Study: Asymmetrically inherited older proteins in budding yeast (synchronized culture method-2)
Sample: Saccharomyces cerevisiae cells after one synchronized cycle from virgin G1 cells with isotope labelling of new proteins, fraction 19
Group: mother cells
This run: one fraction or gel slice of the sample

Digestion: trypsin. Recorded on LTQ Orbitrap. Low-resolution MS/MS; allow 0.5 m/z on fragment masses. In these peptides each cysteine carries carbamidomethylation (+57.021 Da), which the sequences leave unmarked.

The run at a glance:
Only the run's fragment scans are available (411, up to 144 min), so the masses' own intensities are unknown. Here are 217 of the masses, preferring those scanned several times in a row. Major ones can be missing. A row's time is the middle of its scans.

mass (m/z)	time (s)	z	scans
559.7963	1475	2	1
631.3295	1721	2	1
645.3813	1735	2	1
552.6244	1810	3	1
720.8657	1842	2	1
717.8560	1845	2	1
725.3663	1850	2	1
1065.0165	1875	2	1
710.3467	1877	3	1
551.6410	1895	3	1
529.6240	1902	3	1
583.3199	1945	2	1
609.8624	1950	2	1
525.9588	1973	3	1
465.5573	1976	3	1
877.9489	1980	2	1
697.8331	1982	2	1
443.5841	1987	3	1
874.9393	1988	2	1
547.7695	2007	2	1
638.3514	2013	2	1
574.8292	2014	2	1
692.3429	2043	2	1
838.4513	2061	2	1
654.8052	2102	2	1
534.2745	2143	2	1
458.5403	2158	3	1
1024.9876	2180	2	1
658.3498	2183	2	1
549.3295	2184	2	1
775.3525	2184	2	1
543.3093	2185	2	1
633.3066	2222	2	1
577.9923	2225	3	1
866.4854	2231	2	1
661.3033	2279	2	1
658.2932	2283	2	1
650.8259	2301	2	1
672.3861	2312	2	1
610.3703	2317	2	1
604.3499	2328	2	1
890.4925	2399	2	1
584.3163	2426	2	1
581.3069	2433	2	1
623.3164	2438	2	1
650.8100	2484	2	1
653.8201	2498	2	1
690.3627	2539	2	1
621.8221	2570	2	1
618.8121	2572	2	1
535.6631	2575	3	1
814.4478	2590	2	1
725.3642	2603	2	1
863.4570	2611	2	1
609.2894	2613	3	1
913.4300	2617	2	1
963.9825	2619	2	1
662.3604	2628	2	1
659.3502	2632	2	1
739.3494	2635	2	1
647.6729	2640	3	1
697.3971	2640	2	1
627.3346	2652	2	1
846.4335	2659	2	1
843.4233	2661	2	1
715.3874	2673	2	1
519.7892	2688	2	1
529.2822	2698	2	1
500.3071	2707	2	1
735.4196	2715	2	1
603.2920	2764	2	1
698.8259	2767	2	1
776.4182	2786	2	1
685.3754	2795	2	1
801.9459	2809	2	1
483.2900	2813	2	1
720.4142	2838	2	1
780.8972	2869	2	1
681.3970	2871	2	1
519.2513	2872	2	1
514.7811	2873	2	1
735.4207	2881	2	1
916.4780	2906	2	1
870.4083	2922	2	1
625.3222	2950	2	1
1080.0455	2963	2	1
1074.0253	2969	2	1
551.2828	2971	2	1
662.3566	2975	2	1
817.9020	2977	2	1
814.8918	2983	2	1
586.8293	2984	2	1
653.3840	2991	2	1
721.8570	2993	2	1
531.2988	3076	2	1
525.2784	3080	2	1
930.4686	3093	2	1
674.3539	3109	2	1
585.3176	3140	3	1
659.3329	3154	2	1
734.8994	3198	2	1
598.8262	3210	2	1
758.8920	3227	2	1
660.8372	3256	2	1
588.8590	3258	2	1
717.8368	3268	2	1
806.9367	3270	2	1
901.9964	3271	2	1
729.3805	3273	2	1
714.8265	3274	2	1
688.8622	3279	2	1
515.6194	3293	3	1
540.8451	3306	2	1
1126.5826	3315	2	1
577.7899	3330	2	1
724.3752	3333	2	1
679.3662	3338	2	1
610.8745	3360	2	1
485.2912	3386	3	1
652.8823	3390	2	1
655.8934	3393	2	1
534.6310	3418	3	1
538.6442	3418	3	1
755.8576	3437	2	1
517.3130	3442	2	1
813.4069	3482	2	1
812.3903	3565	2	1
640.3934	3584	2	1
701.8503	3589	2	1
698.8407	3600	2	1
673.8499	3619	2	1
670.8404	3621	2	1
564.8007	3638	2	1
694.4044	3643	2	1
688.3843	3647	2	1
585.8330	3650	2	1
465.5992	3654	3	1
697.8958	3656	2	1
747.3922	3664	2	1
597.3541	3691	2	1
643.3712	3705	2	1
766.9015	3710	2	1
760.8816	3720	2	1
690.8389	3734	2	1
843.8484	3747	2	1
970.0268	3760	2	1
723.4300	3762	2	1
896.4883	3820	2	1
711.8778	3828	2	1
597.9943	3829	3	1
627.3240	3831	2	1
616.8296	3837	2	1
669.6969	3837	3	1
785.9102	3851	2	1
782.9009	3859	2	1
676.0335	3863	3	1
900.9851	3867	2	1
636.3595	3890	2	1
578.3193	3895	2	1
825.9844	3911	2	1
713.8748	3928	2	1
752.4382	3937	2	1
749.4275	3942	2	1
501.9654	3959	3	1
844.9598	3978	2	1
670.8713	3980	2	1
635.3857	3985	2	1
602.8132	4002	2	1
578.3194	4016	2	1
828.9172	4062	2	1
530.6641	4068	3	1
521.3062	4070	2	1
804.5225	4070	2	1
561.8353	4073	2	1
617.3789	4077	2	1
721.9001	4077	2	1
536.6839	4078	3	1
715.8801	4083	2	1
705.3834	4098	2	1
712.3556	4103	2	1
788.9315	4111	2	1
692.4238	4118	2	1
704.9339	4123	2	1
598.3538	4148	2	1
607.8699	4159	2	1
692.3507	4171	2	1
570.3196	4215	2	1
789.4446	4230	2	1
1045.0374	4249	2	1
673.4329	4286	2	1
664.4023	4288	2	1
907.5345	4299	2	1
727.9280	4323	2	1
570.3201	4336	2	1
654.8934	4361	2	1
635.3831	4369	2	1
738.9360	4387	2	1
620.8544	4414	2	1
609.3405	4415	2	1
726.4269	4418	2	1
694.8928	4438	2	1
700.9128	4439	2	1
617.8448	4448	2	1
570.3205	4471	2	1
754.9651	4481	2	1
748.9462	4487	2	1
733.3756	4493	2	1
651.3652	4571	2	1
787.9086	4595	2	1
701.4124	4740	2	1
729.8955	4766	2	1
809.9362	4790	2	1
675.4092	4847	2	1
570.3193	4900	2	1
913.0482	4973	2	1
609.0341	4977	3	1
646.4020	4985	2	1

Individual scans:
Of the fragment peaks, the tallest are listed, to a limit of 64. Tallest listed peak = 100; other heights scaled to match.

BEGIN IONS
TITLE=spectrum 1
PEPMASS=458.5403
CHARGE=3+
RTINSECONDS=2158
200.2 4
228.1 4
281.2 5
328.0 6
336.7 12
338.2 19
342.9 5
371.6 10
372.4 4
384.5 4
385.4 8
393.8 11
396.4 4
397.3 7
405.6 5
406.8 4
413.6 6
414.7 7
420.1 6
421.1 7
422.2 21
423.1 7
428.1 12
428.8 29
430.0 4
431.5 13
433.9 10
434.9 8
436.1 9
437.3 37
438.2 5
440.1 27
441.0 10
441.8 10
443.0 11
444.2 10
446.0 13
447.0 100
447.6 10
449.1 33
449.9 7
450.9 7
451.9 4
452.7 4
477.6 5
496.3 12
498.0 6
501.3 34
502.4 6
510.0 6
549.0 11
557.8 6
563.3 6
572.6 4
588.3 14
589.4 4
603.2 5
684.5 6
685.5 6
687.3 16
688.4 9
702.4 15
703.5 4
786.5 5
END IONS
Peaks accounted for: 338.2 -> y(2) +YR | 501.3 -> y(3) +Y | 588.3 -> y(4) +S | 702.4 -> y(5) +N | 557.8 -> y(8)++ +HFQ | 336.7 -> b(5)++ | 786.5 -> b(6) +N | 393.8 -> b(6)++ | 437.3 -> b(7)++ +S | 502.4 -> y(3) iso1 | 589.4 -> y(4) iso1 | 703.5 -> y(5) iso1
Hits:
  CVHFQNSYYR [confident]

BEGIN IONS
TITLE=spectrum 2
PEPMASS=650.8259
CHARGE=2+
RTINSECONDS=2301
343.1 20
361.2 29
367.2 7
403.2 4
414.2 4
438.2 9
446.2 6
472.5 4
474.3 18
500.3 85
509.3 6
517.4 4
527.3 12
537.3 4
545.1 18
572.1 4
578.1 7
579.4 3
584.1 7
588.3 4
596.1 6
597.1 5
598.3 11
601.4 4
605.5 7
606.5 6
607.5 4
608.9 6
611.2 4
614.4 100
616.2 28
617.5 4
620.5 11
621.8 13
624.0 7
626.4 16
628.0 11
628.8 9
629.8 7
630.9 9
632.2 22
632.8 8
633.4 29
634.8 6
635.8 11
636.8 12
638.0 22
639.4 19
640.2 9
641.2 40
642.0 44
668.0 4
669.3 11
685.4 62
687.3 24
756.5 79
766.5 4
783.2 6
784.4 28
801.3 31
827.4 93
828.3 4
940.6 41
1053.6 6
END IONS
Peaks accounted for: 403.2 -> y(4) | 500.3 -> y(5) +P | 614.4 -> y(6) +N | 685.4 -> y(7) +A | 756.5 -> y(8) +A | 827.4 -> y(9) +A | 940.6 -> y(10) +I | 1053.6 -> y(11) +I | 361.2 -> b(3) +CSI | 474.3 -> b(4) +I | 545.1 -> b(5) +A | 616.2 -> b(6) +A | 687.3 -> b(7) +A | 801.3 -> b(8) +N | 527.3 -> b(5)-H2O | 598.3 -> b(6)-H2O | 669.3 -> b(7)-H2O | 784.4 -> b(8)-NH3 | 446.2 -> a(4) | 517.4 -> a(5) | 343.1 -> b(3)-H2O or y(7)++ | 642.0 -> precursor-H2O++ | 828.3 -> y(9) iso1
Hits:
  CSIIAAANPNGGR [confident]

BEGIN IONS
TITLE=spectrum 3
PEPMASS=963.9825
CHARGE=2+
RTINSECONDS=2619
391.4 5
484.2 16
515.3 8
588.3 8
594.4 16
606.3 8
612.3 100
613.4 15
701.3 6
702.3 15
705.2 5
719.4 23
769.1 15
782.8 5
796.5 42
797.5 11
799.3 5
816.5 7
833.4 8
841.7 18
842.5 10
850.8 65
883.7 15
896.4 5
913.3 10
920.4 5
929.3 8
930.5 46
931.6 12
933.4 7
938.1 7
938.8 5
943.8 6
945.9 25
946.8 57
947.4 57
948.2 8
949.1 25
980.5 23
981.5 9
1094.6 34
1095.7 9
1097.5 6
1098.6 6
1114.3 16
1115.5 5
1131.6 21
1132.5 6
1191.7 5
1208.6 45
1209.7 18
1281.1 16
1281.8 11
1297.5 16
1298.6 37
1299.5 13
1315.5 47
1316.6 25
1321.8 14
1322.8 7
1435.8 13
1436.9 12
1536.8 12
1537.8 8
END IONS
Peaks accounted for: 515.3 -> y(5) | 612.3 -> y(6) +P | 796.5 -> y(8) +PS | 980.5 -> y(10) +PS | 1094.6 -> y(11) +N | 1208.6 -> y(12) +N | 1321.8 -> y(13) +I | 1435.8 -> y(14) +N | 1536.8 -> y(15) +T | 769.1 -> y(15)++ | 850.8 -> y(16)++ +Y | 391.4 -> b(3) +NIY | 606.3 -> b(5) +TN | 719.4 -> b(6) +I | 833.4 -> b(7) +N | 947.4 -> b(8) +N | 1131.6 -> b(10) +PS | 1315.5 -> b(12) +PS | 594.4 -> y(6)-H2O | 1191.7 -> y(12)-NH3 | 588.3 -> b(5)-H2O | 701.3 -> b(6)-H2O | 702.3 -> b(6)-NH3 | 816.5 -> b(7)-NH3 | 930.5 -> b(8)-NH3 | 1297.5 -> b(12)-H2O | 1298.6 -> b(12)-NH3 | 613.4 -> y(6) iso1 | 797.5 -> y(8) iso1 | 931.6 -> b(8)-NH3 iso1 | 948.2 -> b(8) iso1 | 981.5 -> y(10) iso1 | 1095.7 -> y(11) iso1 | 1132.5 -> b(10) iso1 | 1209.7 -> y(12) iso1 | 1299.5 -> b(12)-NH3 iso1 | 1316.6 -> b(12) iso1 | 1322.8 -> y(13) iso1 | 1436.9 -> y(14) iso1 | 1537.8 -> y(15) iso1
Hits:
  NIYTNINNPSPSPPPSSK [confident]

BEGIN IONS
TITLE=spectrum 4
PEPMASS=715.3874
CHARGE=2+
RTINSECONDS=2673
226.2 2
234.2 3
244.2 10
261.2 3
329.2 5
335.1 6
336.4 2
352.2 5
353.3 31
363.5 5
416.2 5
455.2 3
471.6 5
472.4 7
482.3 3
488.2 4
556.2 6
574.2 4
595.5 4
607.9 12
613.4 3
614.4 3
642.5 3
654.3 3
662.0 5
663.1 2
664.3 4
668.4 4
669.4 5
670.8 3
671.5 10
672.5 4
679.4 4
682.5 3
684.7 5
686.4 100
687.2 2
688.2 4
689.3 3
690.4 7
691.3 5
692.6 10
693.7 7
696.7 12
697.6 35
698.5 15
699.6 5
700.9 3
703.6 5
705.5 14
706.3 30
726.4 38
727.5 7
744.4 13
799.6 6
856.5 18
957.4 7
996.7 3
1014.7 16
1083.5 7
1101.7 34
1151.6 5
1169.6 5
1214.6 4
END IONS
Peaks accounted for: 261.2 -> y(2) +NK | 488.2 -> y(5) +GGI | 686.4 -> y(7) +PT | 799.6 -> y(8) +I | 856.5 -> y(9) +G | 1014.7 -> y(11) +GT | 1101.7 -> y(12) +S | 607.9 -> y(13)++ +I | 329.2 -> b(3) +NTI | 416.2 -> b(4) +S | 574.2 -> b(6) +GT | 744.4 -> b(8) +GI | 1169.6 -> b(13) | 244.2 -> y(2)-NH3 | 668.4 -> y(7)-H2O | 669.4 -> y(7)-NH3 | 996.7 -> y(11)-H2O | 455.2 -> b(5)-H2O | 613.4 -> b(7)-H2O | 726.4 -> b(8)-H2O | 1151.6 -> b(13)-H2O | 706.3 -> precursor-H2O++
Hits:
  NTISGTGIPTGGINK [confident]

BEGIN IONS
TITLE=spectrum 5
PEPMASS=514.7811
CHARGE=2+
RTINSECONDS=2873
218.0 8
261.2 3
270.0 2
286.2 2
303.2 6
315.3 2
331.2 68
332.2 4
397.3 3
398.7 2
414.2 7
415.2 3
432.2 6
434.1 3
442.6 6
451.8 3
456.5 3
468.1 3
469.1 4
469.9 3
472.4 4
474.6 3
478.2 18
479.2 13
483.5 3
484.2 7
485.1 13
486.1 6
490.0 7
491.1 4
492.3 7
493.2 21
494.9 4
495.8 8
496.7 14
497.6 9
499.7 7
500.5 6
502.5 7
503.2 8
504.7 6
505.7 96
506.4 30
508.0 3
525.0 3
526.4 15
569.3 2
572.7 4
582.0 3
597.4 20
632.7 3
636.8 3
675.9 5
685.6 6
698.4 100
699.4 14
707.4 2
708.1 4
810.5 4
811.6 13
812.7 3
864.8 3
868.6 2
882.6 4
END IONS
Peaks accounted for: 526.4 -> y(4) | 597.4 -> y(5) +A | 698.4 -> y(6) +T | 811.6 -> y(7) +I | 868.6 -> y(8) +G | 218.0 -> b(2) +CG | 331.2 -> b(3) +I | 432.2 -> b(4) +T | 503.2 -> b(5) +A | 414.2 -> b(4)-H2O | 303.2 -> a(3) | 505.7 -> precursor-H2O++ | 699.4 -> y(6) iso1 | 812.7 -> y(7) iso1
Hits:
  CGITAPYLK[Label:13C(6)] [confident]

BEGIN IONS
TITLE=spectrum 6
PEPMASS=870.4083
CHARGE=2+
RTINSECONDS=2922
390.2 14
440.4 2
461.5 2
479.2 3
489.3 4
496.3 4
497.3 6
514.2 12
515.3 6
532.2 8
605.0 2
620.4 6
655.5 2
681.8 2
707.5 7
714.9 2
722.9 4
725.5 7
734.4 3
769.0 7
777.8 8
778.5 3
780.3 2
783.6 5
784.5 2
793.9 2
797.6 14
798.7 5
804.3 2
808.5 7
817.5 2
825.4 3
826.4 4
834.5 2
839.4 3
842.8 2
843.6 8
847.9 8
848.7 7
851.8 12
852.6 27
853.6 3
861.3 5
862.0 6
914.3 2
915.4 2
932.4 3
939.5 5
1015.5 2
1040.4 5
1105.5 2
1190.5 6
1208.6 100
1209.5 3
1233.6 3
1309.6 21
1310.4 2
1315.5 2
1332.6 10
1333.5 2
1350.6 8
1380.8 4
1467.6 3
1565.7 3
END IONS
Peaks accounted for: 390.2 -> y(3) +SQR | 489.3 -> y(4) +V | 620.4 -> y(5) +M | 707.5 -> y(6) +S | 808.5 -> y(7) +T | 939.5 -> y(8) +M | 1040.4 -> y(9) +T | 1208.6 -> y(11) +PA | 605.0 -> y(11)++ | 1309.6 -> y(12) +T | 1380.8 -> y(13) +A | 1467.6 -> y(14) +S | 734.4 -> y(14)++ | 777.8 -> y(15)++ +S | 532.2 -> b(6) | 932.4 -> b(10) | 1350.6 -> b(14) | 1565.7 -> b(16) +SQ | 1190.5 -> y(11)-H2O | 514.2 -> b(6)-H2O | 915.4 -> b(10)-NH3 | 1015.5 -> b(11)-H2O | 1233.6 -> b(13)-H2O | 1332.6 -> b(14)-H2O | 1209.5 -> y(11) iso1
Hits:
  NASSATPATMTSMVSQR [confident]

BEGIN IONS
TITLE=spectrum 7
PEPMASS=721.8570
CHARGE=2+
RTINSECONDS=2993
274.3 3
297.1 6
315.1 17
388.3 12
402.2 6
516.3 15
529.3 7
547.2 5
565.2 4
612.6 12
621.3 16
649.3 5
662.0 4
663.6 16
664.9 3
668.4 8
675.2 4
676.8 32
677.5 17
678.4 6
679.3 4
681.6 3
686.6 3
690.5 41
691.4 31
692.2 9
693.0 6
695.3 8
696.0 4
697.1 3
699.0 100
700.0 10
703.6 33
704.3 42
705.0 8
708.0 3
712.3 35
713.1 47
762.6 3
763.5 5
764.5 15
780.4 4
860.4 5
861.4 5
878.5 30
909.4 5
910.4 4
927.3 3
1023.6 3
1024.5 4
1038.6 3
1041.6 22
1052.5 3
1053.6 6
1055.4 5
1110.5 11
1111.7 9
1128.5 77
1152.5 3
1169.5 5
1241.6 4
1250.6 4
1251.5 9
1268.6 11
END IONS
Peaks accounted for: 274.3 -> y(2) +VR | 388.3 -> y(3) +N | 516.3 -> y(4) +Q | 663.6 -> y(5) +F | 764.5 -> y(6) +T | 878.5 -> y(7) +N | 1041.6 -> y(8) +Y | 1128.5 -> y(9) +S | 1241.6 -> y(10) +I | 621.3 -> y(10)++ | 664.9 -> y(11)++ +S | 315.1 -> b(3) +NSI | 402.2 -> b(4) +S | 780.4 -> b(7) +YNT | 1055.4 -> b(9) +FQ | 1169.5 -> b(10) +N | 1268.6 -> b(11) +V | 860.4 -> y(7)-H2O | 1023.6 -> y(8)-H2O | 1024.5 -> y(8)-NH3 | 297.1 -> b(3)-H2O | 763.5 -> b(7)-NH3 | 909.4 -> b(8)-H2O | 1038.6 -> b(9)-NH3 | 1152.5 -> b(10)-NH3 | 1250.6 -> b(11)-H2O | 1251.5 -> b(11)-NH3 | 713.1 -> precursor-H2O++
Hits:
  NSISYNTFQNVR [confident]

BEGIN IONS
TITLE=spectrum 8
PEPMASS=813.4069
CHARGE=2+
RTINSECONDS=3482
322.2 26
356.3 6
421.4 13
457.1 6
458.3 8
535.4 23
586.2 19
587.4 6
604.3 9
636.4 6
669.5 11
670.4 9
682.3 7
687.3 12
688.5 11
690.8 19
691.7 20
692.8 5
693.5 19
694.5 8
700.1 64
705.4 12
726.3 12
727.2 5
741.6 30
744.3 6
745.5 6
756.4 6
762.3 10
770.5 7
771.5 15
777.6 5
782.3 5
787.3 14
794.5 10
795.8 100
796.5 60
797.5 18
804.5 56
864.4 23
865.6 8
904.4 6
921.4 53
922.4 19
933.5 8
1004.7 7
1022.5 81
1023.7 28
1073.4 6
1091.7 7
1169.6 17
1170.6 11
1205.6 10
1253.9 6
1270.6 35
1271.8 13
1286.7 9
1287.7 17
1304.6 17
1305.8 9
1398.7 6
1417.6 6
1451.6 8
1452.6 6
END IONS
Peaks accounted for: 322.2 -> y(2) +FR | 421.4 -> y(3) +V | 535.4 -> y(4) +N | 636.4 -> y(5) +T | 693.5 -> y(6) +G | 864.4 -> y(8) +GN | 921.4 -> y(9) +G | 1022.5 -> y(10) +T | 1169.6 -> y(11) +F | 1270.6 -> y(12) +T | 1398.7 -> y(13) +Q | 700.1 -> y(13)++ | 756.4 -> y(14)++ +I | 356.3 -> b(3) +NIQ | 457.1 -> b(4) +T | 604.3 -> b(5) +F | 705.4 -> b(6) +T | 762.3 -> b(7) +G | 933.5 -> b(9) +GN | 1091.7 -> b(11) +GT | 1205.6 -> b(12) +N | 1304.6 -> b(13) +V | 1451.6 -> b(14) +F | 904.4 -> y(9)-NH3 | 690.8 -> y(13)-H2O++ | 586.2 -> b(5)-H2O | 687.3 -> b(6)-H2O | 744.3 -> b(7)-H2O | 1073.4 -> b(11)-H2O | 1286.7 -> b(13)-H2O | 1287.7 -> b(13)-NH3 | 804.5 -> precursor-H2O++ | 694.5 -> y(6) iso1 | 865.6 -> y(8) iso1 | 922.4 -> y(9) iso1 | 1023.7 -> y(10) iso1 | 1170.6 -> y(11) iso1 | 1271.8 -> y(12) iso1 | 1305.8 -> b(13) iso1 | 1452.6 -> b(14) iso1
Hits:
  NIQTFTGGNGTNVFR [confident]

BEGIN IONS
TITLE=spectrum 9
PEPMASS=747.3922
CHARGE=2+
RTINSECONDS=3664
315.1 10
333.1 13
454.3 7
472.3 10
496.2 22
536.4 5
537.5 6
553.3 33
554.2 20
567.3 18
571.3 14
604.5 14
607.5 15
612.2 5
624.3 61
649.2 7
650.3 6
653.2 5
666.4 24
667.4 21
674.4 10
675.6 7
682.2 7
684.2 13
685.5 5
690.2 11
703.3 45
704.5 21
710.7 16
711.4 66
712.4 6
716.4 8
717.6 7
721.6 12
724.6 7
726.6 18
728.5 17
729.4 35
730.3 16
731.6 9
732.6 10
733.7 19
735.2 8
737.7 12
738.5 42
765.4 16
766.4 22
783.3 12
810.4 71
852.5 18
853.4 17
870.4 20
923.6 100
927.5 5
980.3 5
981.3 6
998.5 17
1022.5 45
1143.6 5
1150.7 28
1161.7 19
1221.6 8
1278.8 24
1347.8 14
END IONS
Peaks accounted for: 333.1 -> y(2) +WK | 496.2 -> y(3) +Y | 567.3 -> y(4) +A | 624.3 -> y(5) +G | 711.4 -> y(6) +S | 810.4 -> y(7) +V | 923.6 -> y(8) +I | 1022.5 -> y(9) +V | 1150.7 -> y(10) +Q | 1221.6 -> y(11) +A | 1278.8 -> y(12) +G | 472.3 -> b(5) | 571.3 -> b(6) +V | 870.4 -> b(9) +IVS | 927.5 -> b(10) +G | 998.5 -> b(11) +A | 1161.7 -> b(12) +Y | 1347.8 -> b(13) +W | 315.1 -> y(2)-H2O | 454.3 -> b(5)-H2O | 553.3 -> b(6)-H2O | 666.4 -> b(7)-H2O | 765.4 -> b(8)-H2O | 766.4 -> b(8)-NH3 | 852.5 -> b(9)-H2O | 1143.6 -> b(12)-H2O | 738.5 -> precursor-H2O++ | 712.4 -> y(6) iso1
Hits:
  NTGAQVIVSGAYWK [confident]

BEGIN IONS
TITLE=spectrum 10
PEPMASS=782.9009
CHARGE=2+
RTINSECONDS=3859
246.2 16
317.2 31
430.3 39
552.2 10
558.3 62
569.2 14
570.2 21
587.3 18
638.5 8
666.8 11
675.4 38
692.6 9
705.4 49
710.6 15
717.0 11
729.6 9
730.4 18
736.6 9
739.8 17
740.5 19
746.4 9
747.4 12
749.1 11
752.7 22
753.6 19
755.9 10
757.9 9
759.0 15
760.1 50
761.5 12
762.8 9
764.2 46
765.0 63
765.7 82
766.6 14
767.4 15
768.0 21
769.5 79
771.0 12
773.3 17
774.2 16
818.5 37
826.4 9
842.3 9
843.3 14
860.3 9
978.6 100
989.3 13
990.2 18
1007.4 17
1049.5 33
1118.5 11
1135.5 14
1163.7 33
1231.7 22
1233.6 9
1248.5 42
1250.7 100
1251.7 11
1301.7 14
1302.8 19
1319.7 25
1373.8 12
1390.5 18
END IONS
Peaks accounted for: 246.2 -> y(2) +AR | 317.2 -> y(3) +A | 430.3 -> y(4) +I | 558.3 -> y(5) +Q | 705.4 -> y(6) +F | 818.5 -> y(7) +L | 978.6 -> y(8) +C | 1049.5 -> y(9) +A | 1163.7 -> y(10) +N | 1250.7 -> y(11) +S | 675.4 -> y(12)++ +V | 587.3 -> b(6) | 747.4 -> b(7) +C | 860.3 -> b(8) +L | 1007.4 -> b(9) +F | 1135.5 -> b(10) +Q | 1319.7 -> b(12) +IA | 569.2 -> b(6)-H2O | 570.2 -> b(6)-NH3 | 843.3 -> b(8)-NH3 | 1118.5 -> b(10)-NH3 | 1231.7 -> b(11)-NH3 | 1301.7 -> b(12)-H2O | 1251.7 -> y(11) iso1
Hits:
  NTVSNACLFQIAAR [confident]

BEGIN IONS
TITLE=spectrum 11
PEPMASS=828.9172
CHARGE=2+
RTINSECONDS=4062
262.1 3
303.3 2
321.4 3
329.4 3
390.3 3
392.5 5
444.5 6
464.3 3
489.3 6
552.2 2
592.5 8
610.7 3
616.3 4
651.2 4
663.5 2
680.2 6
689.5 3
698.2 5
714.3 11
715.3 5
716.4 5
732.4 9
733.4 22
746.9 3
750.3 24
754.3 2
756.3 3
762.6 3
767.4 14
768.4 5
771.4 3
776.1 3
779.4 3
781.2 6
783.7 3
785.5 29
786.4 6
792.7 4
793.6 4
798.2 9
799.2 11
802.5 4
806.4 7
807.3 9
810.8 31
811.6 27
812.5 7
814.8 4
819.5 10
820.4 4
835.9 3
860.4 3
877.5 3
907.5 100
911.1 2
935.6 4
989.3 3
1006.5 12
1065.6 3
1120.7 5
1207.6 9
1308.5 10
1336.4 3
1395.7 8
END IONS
Peaks accounted for: 592.5 -> y(6) | 663.5 -> y(7) +A | 907.5 -> y(9) +PF | 1006.5 -> y(10) +V | 1120.7 -> y(11) +N | 1207.6 -> y(12) +S | 1395.7 -> y(14) +ST | 262.1 -> b(2) +NF | 651.2 -> b(6) | 750.3 -> b(7) +V | 1065.6 -> b(10) +PFA | 732.4 -> b(7)-H2O | 733.4 -> b(7)-NH3 | 1308.5 -> y(13) or a(13)
Hits:
  NFSTSNVPFASIASSK [confident]

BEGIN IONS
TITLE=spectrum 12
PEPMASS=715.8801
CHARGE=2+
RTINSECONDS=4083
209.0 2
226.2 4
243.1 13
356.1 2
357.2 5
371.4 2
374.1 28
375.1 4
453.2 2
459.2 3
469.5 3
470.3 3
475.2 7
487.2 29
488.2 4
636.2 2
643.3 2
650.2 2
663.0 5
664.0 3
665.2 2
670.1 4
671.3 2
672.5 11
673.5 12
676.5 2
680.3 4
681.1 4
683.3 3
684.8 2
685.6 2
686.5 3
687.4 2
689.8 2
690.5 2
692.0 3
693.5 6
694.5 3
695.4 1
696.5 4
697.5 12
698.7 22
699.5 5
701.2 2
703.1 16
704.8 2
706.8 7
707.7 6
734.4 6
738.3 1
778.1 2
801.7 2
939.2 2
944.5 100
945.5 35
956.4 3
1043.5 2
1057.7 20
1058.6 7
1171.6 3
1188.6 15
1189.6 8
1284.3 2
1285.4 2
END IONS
Peaks accounted for: 475.2 -> y(4) | 734.4 -> y(6) +CV | 944.5 -> y(8) +PI | 1057.7 -> y(9) +L | 1188.6 -> y(10) +M | 243.1 -> b(2) +NQ | 374.1 -> b(3) +M | 487.2 -> b(4) +L | 697.5 -> b(6) +PI | 956.4 -> b(8) +CV | 1043.5 -> b(9) +S | 226.2 -> b(2)-NH3 | 356.1 -> b(3)-H2O | 357.2 -> b(3)-NH3 | 680.3 -> b(6)-NH3 | 459.2 -> a(4) | 375.1 -> b(3) iso1 | 488.2 -> b(4) iso1 | 945.5 -> y(8) iso1 | 1058.6 -> y(9) iso1 | 1189.6 -> y(10) iso1
Hits:
  NQMLPICVSQLK [confident]

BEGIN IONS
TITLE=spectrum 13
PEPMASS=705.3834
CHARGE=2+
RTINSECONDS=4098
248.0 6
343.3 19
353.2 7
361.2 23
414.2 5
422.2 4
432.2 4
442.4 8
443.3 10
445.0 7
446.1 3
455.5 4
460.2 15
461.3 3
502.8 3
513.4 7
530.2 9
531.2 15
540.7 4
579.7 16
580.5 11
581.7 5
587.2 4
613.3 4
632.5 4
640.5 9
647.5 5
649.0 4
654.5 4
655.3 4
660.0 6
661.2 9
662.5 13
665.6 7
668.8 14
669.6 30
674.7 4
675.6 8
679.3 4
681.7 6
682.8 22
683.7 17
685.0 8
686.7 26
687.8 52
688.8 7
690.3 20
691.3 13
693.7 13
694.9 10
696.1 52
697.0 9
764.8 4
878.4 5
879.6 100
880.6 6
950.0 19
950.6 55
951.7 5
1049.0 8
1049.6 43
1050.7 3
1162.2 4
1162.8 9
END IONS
Peaks accounted for: 654.5 -> y(5) | 879.6 -> y(7) +PQ | 950.6 -> y(8) +A | 1049.6 -> y(9) +V | 1162.8 -> y(10) +I | 248.0 -> b(2) +CS | 361.2 -> b(3) +I | 460.2 -> b(4) +V | 531.2 -> b(5) +A | 343.3 -> b(3)-H2O | 442.4 -> b(4)-H2O | 443.3 -> b(4)-NH3 | 513.4 -> b(5)-H2O | 696.1 -> precursor-H2O++ | 461.3 -> b(4) iso1 | 880.6 -> y(7) iso1 | 951.7 -> y(8) iso1 | 1050.7 -> y(9) iso1
Hits:
  CSIVAPQWLTTK[Label:13C(6)] [leaning]

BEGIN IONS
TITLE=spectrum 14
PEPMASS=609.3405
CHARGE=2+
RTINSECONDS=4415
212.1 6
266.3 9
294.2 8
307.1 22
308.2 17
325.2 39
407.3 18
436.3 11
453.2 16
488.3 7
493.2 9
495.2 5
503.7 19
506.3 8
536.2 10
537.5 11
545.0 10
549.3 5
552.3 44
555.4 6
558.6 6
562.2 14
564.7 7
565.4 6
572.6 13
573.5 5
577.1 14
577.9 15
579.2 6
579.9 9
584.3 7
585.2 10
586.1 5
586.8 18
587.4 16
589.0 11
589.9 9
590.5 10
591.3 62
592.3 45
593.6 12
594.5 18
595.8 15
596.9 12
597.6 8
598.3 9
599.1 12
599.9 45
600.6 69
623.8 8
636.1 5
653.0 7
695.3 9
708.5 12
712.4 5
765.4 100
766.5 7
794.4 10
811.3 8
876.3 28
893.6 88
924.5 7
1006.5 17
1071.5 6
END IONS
Peaks accounted for: 294.2 -> y(2) +FK | 407.3 -> y(3) +I | 506.3 -> y(4) +V | 708.5 -> y(6) +MA | 765.4 -> y(7) +G | 893.6 -> y(8) +Q | 1006.5 -> y(9) +I | 503.7 -> y(9)++ | 552.3 -> y(10)++ +P | 212.1 -> b(2) +NP | 325.2 -> b(3) +I | 453.2 -> b(4) +Q | 712.4 -> b(7) +GMA | 811.3 -> b(8) +V | 924.5 -> b(9) +I | 1071.5 -> b(10) +F | 488.3 -> y(4)-H2O | 307.1 -> b(3)-H2O | 436.3 -> b(4)-NH3 | 493.2 -> b(5)-NH3 | 695.3 -> b(7)-NH3 | 794.4 -> b(8)-NH3 | 600.6 -> precursor-H2O++ | 766.5 -> y(7) iso1
Hits:
  NPIQGMAVIFK [confident]

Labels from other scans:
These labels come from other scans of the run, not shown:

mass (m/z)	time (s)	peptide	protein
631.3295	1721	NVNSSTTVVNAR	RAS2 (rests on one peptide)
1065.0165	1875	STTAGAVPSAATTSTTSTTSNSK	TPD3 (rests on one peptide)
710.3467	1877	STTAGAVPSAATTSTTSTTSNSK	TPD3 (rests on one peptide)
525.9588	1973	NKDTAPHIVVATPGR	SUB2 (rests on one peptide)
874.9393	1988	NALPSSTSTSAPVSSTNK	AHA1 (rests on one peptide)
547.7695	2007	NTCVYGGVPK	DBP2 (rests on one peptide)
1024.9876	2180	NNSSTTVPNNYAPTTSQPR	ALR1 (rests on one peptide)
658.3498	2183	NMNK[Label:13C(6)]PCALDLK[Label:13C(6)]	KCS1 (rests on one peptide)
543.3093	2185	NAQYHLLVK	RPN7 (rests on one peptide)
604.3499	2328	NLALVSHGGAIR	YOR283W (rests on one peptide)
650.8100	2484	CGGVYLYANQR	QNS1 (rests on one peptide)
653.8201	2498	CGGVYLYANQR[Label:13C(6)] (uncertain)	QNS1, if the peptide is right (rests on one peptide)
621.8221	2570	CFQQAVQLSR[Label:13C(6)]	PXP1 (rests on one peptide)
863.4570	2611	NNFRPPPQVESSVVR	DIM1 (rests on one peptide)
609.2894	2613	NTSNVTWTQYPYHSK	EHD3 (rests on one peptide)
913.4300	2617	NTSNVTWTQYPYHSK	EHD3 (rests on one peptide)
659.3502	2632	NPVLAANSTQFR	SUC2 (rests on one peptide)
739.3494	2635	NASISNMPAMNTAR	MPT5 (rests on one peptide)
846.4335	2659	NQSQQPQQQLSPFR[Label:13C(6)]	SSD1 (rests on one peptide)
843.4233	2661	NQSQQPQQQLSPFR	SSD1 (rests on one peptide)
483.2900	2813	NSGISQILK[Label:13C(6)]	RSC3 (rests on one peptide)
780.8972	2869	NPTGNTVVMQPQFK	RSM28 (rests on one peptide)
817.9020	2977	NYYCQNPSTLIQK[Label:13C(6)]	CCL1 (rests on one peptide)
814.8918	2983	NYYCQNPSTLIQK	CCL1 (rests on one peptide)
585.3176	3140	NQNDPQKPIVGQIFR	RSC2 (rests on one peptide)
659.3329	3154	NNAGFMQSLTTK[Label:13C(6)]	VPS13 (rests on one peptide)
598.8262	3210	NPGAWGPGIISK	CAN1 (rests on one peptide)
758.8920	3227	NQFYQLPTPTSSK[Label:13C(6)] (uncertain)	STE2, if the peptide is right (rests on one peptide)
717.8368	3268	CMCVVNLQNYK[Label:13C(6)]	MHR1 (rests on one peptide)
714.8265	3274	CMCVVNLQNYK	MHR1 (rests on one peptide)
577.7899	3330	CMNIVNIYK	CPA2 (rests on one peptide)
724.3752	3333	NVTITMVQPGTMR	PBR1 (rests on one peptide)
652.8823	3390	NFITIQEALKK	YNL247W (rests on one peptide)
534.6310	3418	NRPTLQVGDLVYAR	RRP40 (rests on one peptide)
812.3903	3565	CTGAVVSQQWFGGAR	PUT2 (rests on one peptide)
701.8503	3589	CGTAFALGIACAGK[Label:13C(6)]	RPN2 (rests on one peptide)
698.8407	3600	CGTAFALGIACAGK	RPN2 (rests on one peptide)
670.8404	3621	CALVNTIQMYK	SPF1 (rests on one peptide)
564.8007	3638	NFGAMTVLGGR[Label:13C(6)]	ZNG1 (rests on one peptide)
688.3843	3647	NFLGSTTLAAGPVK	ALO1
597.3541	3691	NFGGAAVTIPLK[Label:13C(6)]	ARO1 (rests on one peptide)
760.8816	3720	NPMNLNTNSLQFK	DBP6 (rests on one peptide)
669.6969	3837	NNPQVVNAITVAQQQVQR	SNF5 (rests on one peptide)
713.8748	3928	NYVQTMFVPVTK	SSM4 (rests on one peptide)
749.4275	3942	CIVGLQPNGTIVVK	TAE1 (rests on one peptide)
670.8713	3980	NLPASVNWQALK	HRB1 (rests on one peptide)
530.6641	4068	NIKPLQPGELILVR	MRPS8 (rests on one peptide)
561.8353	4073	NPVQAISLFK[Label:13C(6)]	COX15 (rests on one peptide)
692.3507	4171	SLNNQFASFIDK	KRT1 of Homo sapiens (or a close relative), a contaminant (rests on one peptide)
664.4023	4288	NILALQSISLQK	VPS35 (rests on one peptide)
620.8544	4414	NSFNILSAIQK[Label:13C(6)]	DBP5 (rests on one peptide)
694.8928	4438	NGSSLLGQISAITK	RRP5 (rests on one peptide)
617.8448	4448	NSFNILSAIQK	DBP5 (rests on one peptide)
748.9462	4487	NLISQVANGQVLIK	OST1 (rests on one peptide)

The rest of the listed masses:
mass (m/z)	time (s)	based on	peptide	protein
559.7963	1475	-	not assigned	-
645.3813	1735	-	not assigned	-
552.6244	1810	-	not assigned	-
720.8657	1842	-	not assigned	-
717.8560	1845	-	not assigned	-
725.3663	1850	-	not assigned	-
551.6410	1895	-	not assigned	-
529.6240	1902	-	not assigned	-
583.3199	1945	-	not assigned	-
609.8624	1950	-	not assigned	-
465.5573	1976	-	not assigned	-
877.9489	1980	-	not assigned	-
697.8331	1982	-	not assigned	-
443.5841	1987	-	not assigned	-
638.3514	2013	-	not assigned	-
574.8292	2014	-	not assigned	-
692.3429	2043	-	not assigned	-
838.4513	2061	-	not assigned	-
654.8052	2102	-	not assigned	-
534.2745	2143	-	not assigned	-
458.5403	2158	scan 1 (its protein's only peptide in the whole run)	CVHFQNSYYR	ADE57 (rests on one peptide)
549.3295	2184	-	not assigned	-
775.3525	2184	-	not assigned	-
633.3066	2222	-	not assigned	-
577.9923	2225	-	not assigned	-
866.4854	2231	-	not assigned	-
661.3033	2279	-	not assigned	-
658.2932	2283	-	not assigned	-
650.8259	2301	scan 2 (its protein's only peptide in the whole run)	CSIIAAANPNGGR	MCM2 (rests on one peptide)
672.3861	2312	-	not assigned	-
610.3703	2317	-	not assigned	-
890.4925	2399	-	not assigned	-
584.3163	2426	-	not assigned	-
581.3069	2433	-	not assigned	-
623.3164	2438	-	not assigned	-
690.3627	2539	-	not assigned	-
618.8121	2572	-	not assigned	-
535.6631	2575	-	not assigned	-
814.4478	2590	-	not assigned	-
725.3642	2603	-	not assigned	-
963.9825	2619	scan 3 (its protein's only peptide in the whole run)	NIYTNINNPSPSPPPSSK	SOK1 (rests on one peptide)
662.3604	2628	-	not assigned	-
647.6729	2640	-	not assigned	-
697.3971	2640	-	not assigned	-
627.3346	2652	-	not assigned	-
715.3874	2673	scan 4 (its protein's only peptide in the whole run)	NTISGTGIPTGGINK	NDC80 (rests on one peptide)
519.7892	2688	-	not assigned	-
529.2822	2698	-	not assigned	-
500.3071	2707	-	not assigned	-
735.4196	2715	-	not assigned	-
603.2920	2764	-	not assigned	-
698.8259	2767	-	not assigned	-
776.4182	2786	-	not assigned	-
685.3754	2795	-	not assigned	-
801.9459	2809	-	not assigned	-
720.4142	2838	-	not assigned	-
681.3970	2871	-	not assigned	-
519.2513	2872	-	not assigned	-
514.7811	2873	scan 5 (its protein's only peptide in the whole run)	CGITAPYLK[Label:13C(6)]	APD1 (rests on one peptide)
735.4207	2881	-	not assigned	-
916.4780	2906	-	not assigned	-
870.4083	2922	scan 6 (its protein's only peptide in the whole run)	NASSATPATMTSMVSQR	MST1 (rests on one peptide)
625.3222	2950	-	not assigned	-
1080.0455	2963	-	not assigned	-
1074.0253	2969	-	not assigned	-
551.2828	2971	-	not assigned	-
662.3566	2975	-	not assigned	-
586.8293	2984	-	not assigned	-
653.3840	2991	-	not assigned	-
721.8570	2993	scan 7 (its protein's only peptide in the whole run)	NSISYNTFQNVR	UBC6 (rests on one peptide)
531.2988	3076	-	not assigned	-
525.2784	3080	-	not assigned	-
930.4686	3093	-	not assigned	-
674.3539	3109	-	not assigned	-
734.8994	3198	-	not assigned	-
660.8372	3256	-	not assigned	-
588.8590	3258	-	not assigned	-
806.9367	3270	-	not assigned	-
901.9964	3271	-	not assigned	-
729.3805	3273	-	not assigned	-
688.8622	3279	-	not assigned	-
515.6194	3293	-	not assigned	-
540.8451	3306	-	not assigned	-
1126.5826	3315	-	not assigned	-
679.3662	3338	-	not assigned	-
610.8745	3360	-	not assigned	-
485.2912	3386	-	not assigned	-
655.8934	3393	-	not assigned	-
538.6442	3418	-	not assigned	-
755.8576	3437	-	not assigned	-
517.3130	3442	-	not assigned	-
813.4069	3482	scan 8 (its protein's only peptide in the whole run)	NIQTFTGGNGTNVFR	YGR210C (rests on one peptide)
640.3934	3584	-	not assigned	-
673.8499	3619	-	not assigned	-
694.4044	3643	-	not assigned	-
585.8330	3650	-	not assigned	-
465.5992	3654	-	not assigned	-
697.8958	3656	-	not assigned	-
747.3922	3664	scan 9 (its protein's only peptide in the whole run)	NTGAQVIVSGAYWK	CHA1 (rests on one peptide)
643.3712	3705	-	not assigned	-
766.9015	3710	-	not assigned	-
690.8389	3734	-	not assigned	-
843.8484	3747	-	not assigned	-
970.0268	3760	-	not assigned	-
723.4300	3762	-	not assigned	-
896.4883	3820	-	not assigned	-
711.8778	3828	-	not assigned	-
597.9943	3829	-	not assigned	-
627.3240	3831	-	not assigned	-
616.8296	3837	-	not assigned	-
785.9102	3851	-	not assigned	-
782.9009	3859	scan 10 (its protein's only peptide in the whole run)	NTVSNACLFQIAAR	DFG5 (rests on one peptide)
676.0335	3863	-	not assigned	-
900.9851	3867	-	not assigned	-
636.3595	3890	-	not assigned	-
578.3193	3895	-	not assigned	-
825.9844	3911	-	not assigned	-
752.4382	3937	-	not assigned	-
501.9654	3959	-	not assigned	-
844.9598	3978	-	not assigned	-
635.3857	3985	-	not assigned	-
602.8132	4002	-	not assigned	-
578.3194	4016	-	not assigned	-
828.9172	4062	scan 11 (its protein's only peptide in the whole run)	NFSTSNVPFASIASSK	EPL1 (rests on one peptide)
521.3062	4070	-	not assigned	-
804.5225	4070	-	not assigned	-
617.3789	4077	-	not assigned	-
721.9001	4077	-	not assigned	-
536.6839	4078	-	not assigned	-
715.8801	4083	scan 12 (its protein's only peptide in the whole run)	NQMLPICVSQLK	MDH2 (rests on one peptide)
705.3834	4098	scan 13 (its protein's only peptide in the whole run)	CSIVAPQWLTTK[Label:13C(6)] (uncertain)	PSF2, if the peptide is right (rests on one peptide)
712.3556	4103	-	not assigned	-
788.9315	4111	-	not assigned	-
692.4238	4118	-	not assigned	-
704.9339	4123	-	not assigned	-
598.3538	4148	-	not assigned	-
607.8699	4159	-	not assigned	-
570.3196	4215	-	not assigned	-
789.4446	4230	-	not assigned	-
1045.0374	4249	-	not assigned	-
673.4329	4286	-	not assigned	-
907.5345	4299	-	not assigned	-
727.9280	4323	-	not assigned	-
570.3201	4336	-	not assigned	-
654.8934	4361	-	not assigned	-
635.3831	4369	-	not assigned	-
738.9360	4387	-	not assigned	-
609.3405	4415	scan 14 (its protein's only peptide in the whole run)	NPIQGMAVIFK	OAC1 (rests on one peptide)
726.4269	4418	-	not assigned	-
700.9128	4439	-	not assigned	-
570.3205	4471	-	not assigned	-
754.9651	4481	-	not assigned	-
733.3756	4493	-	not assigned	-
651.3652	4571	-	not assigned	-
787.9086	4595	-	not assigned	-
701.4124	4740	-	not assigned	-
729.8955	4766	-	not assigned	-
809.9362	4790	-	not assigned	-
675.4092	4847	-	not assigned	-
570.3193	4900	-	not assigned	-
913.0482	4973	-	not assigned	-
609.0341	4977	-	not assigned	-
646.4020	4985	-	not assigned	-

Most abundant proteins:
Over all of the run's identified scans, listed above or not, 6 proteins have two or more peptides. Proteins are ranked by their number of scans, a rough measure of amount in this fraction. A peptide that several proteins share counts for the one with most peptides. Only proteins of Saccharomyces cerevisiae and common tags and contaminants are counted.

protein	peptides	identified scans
Polyadenylate-binding protein, cytoplasmic and nuclear (PAB1, P04147)	2	5
Glyceraldehyde-3-phosphate dehydrogenase 3 (TDH3, P00359) (or a close relative)	2	4
Nucleoporin NUP2 (NUP2, P32499)	2	3
Nucleoside diphosphate kinase (YNK1, P36010)	2	2
D-arabinono-1,4-lactone oxidase (ALO1, P54783)	2	2
Pyruvate decarboxylase isozyme 1 (PDC1, P06169)	2	2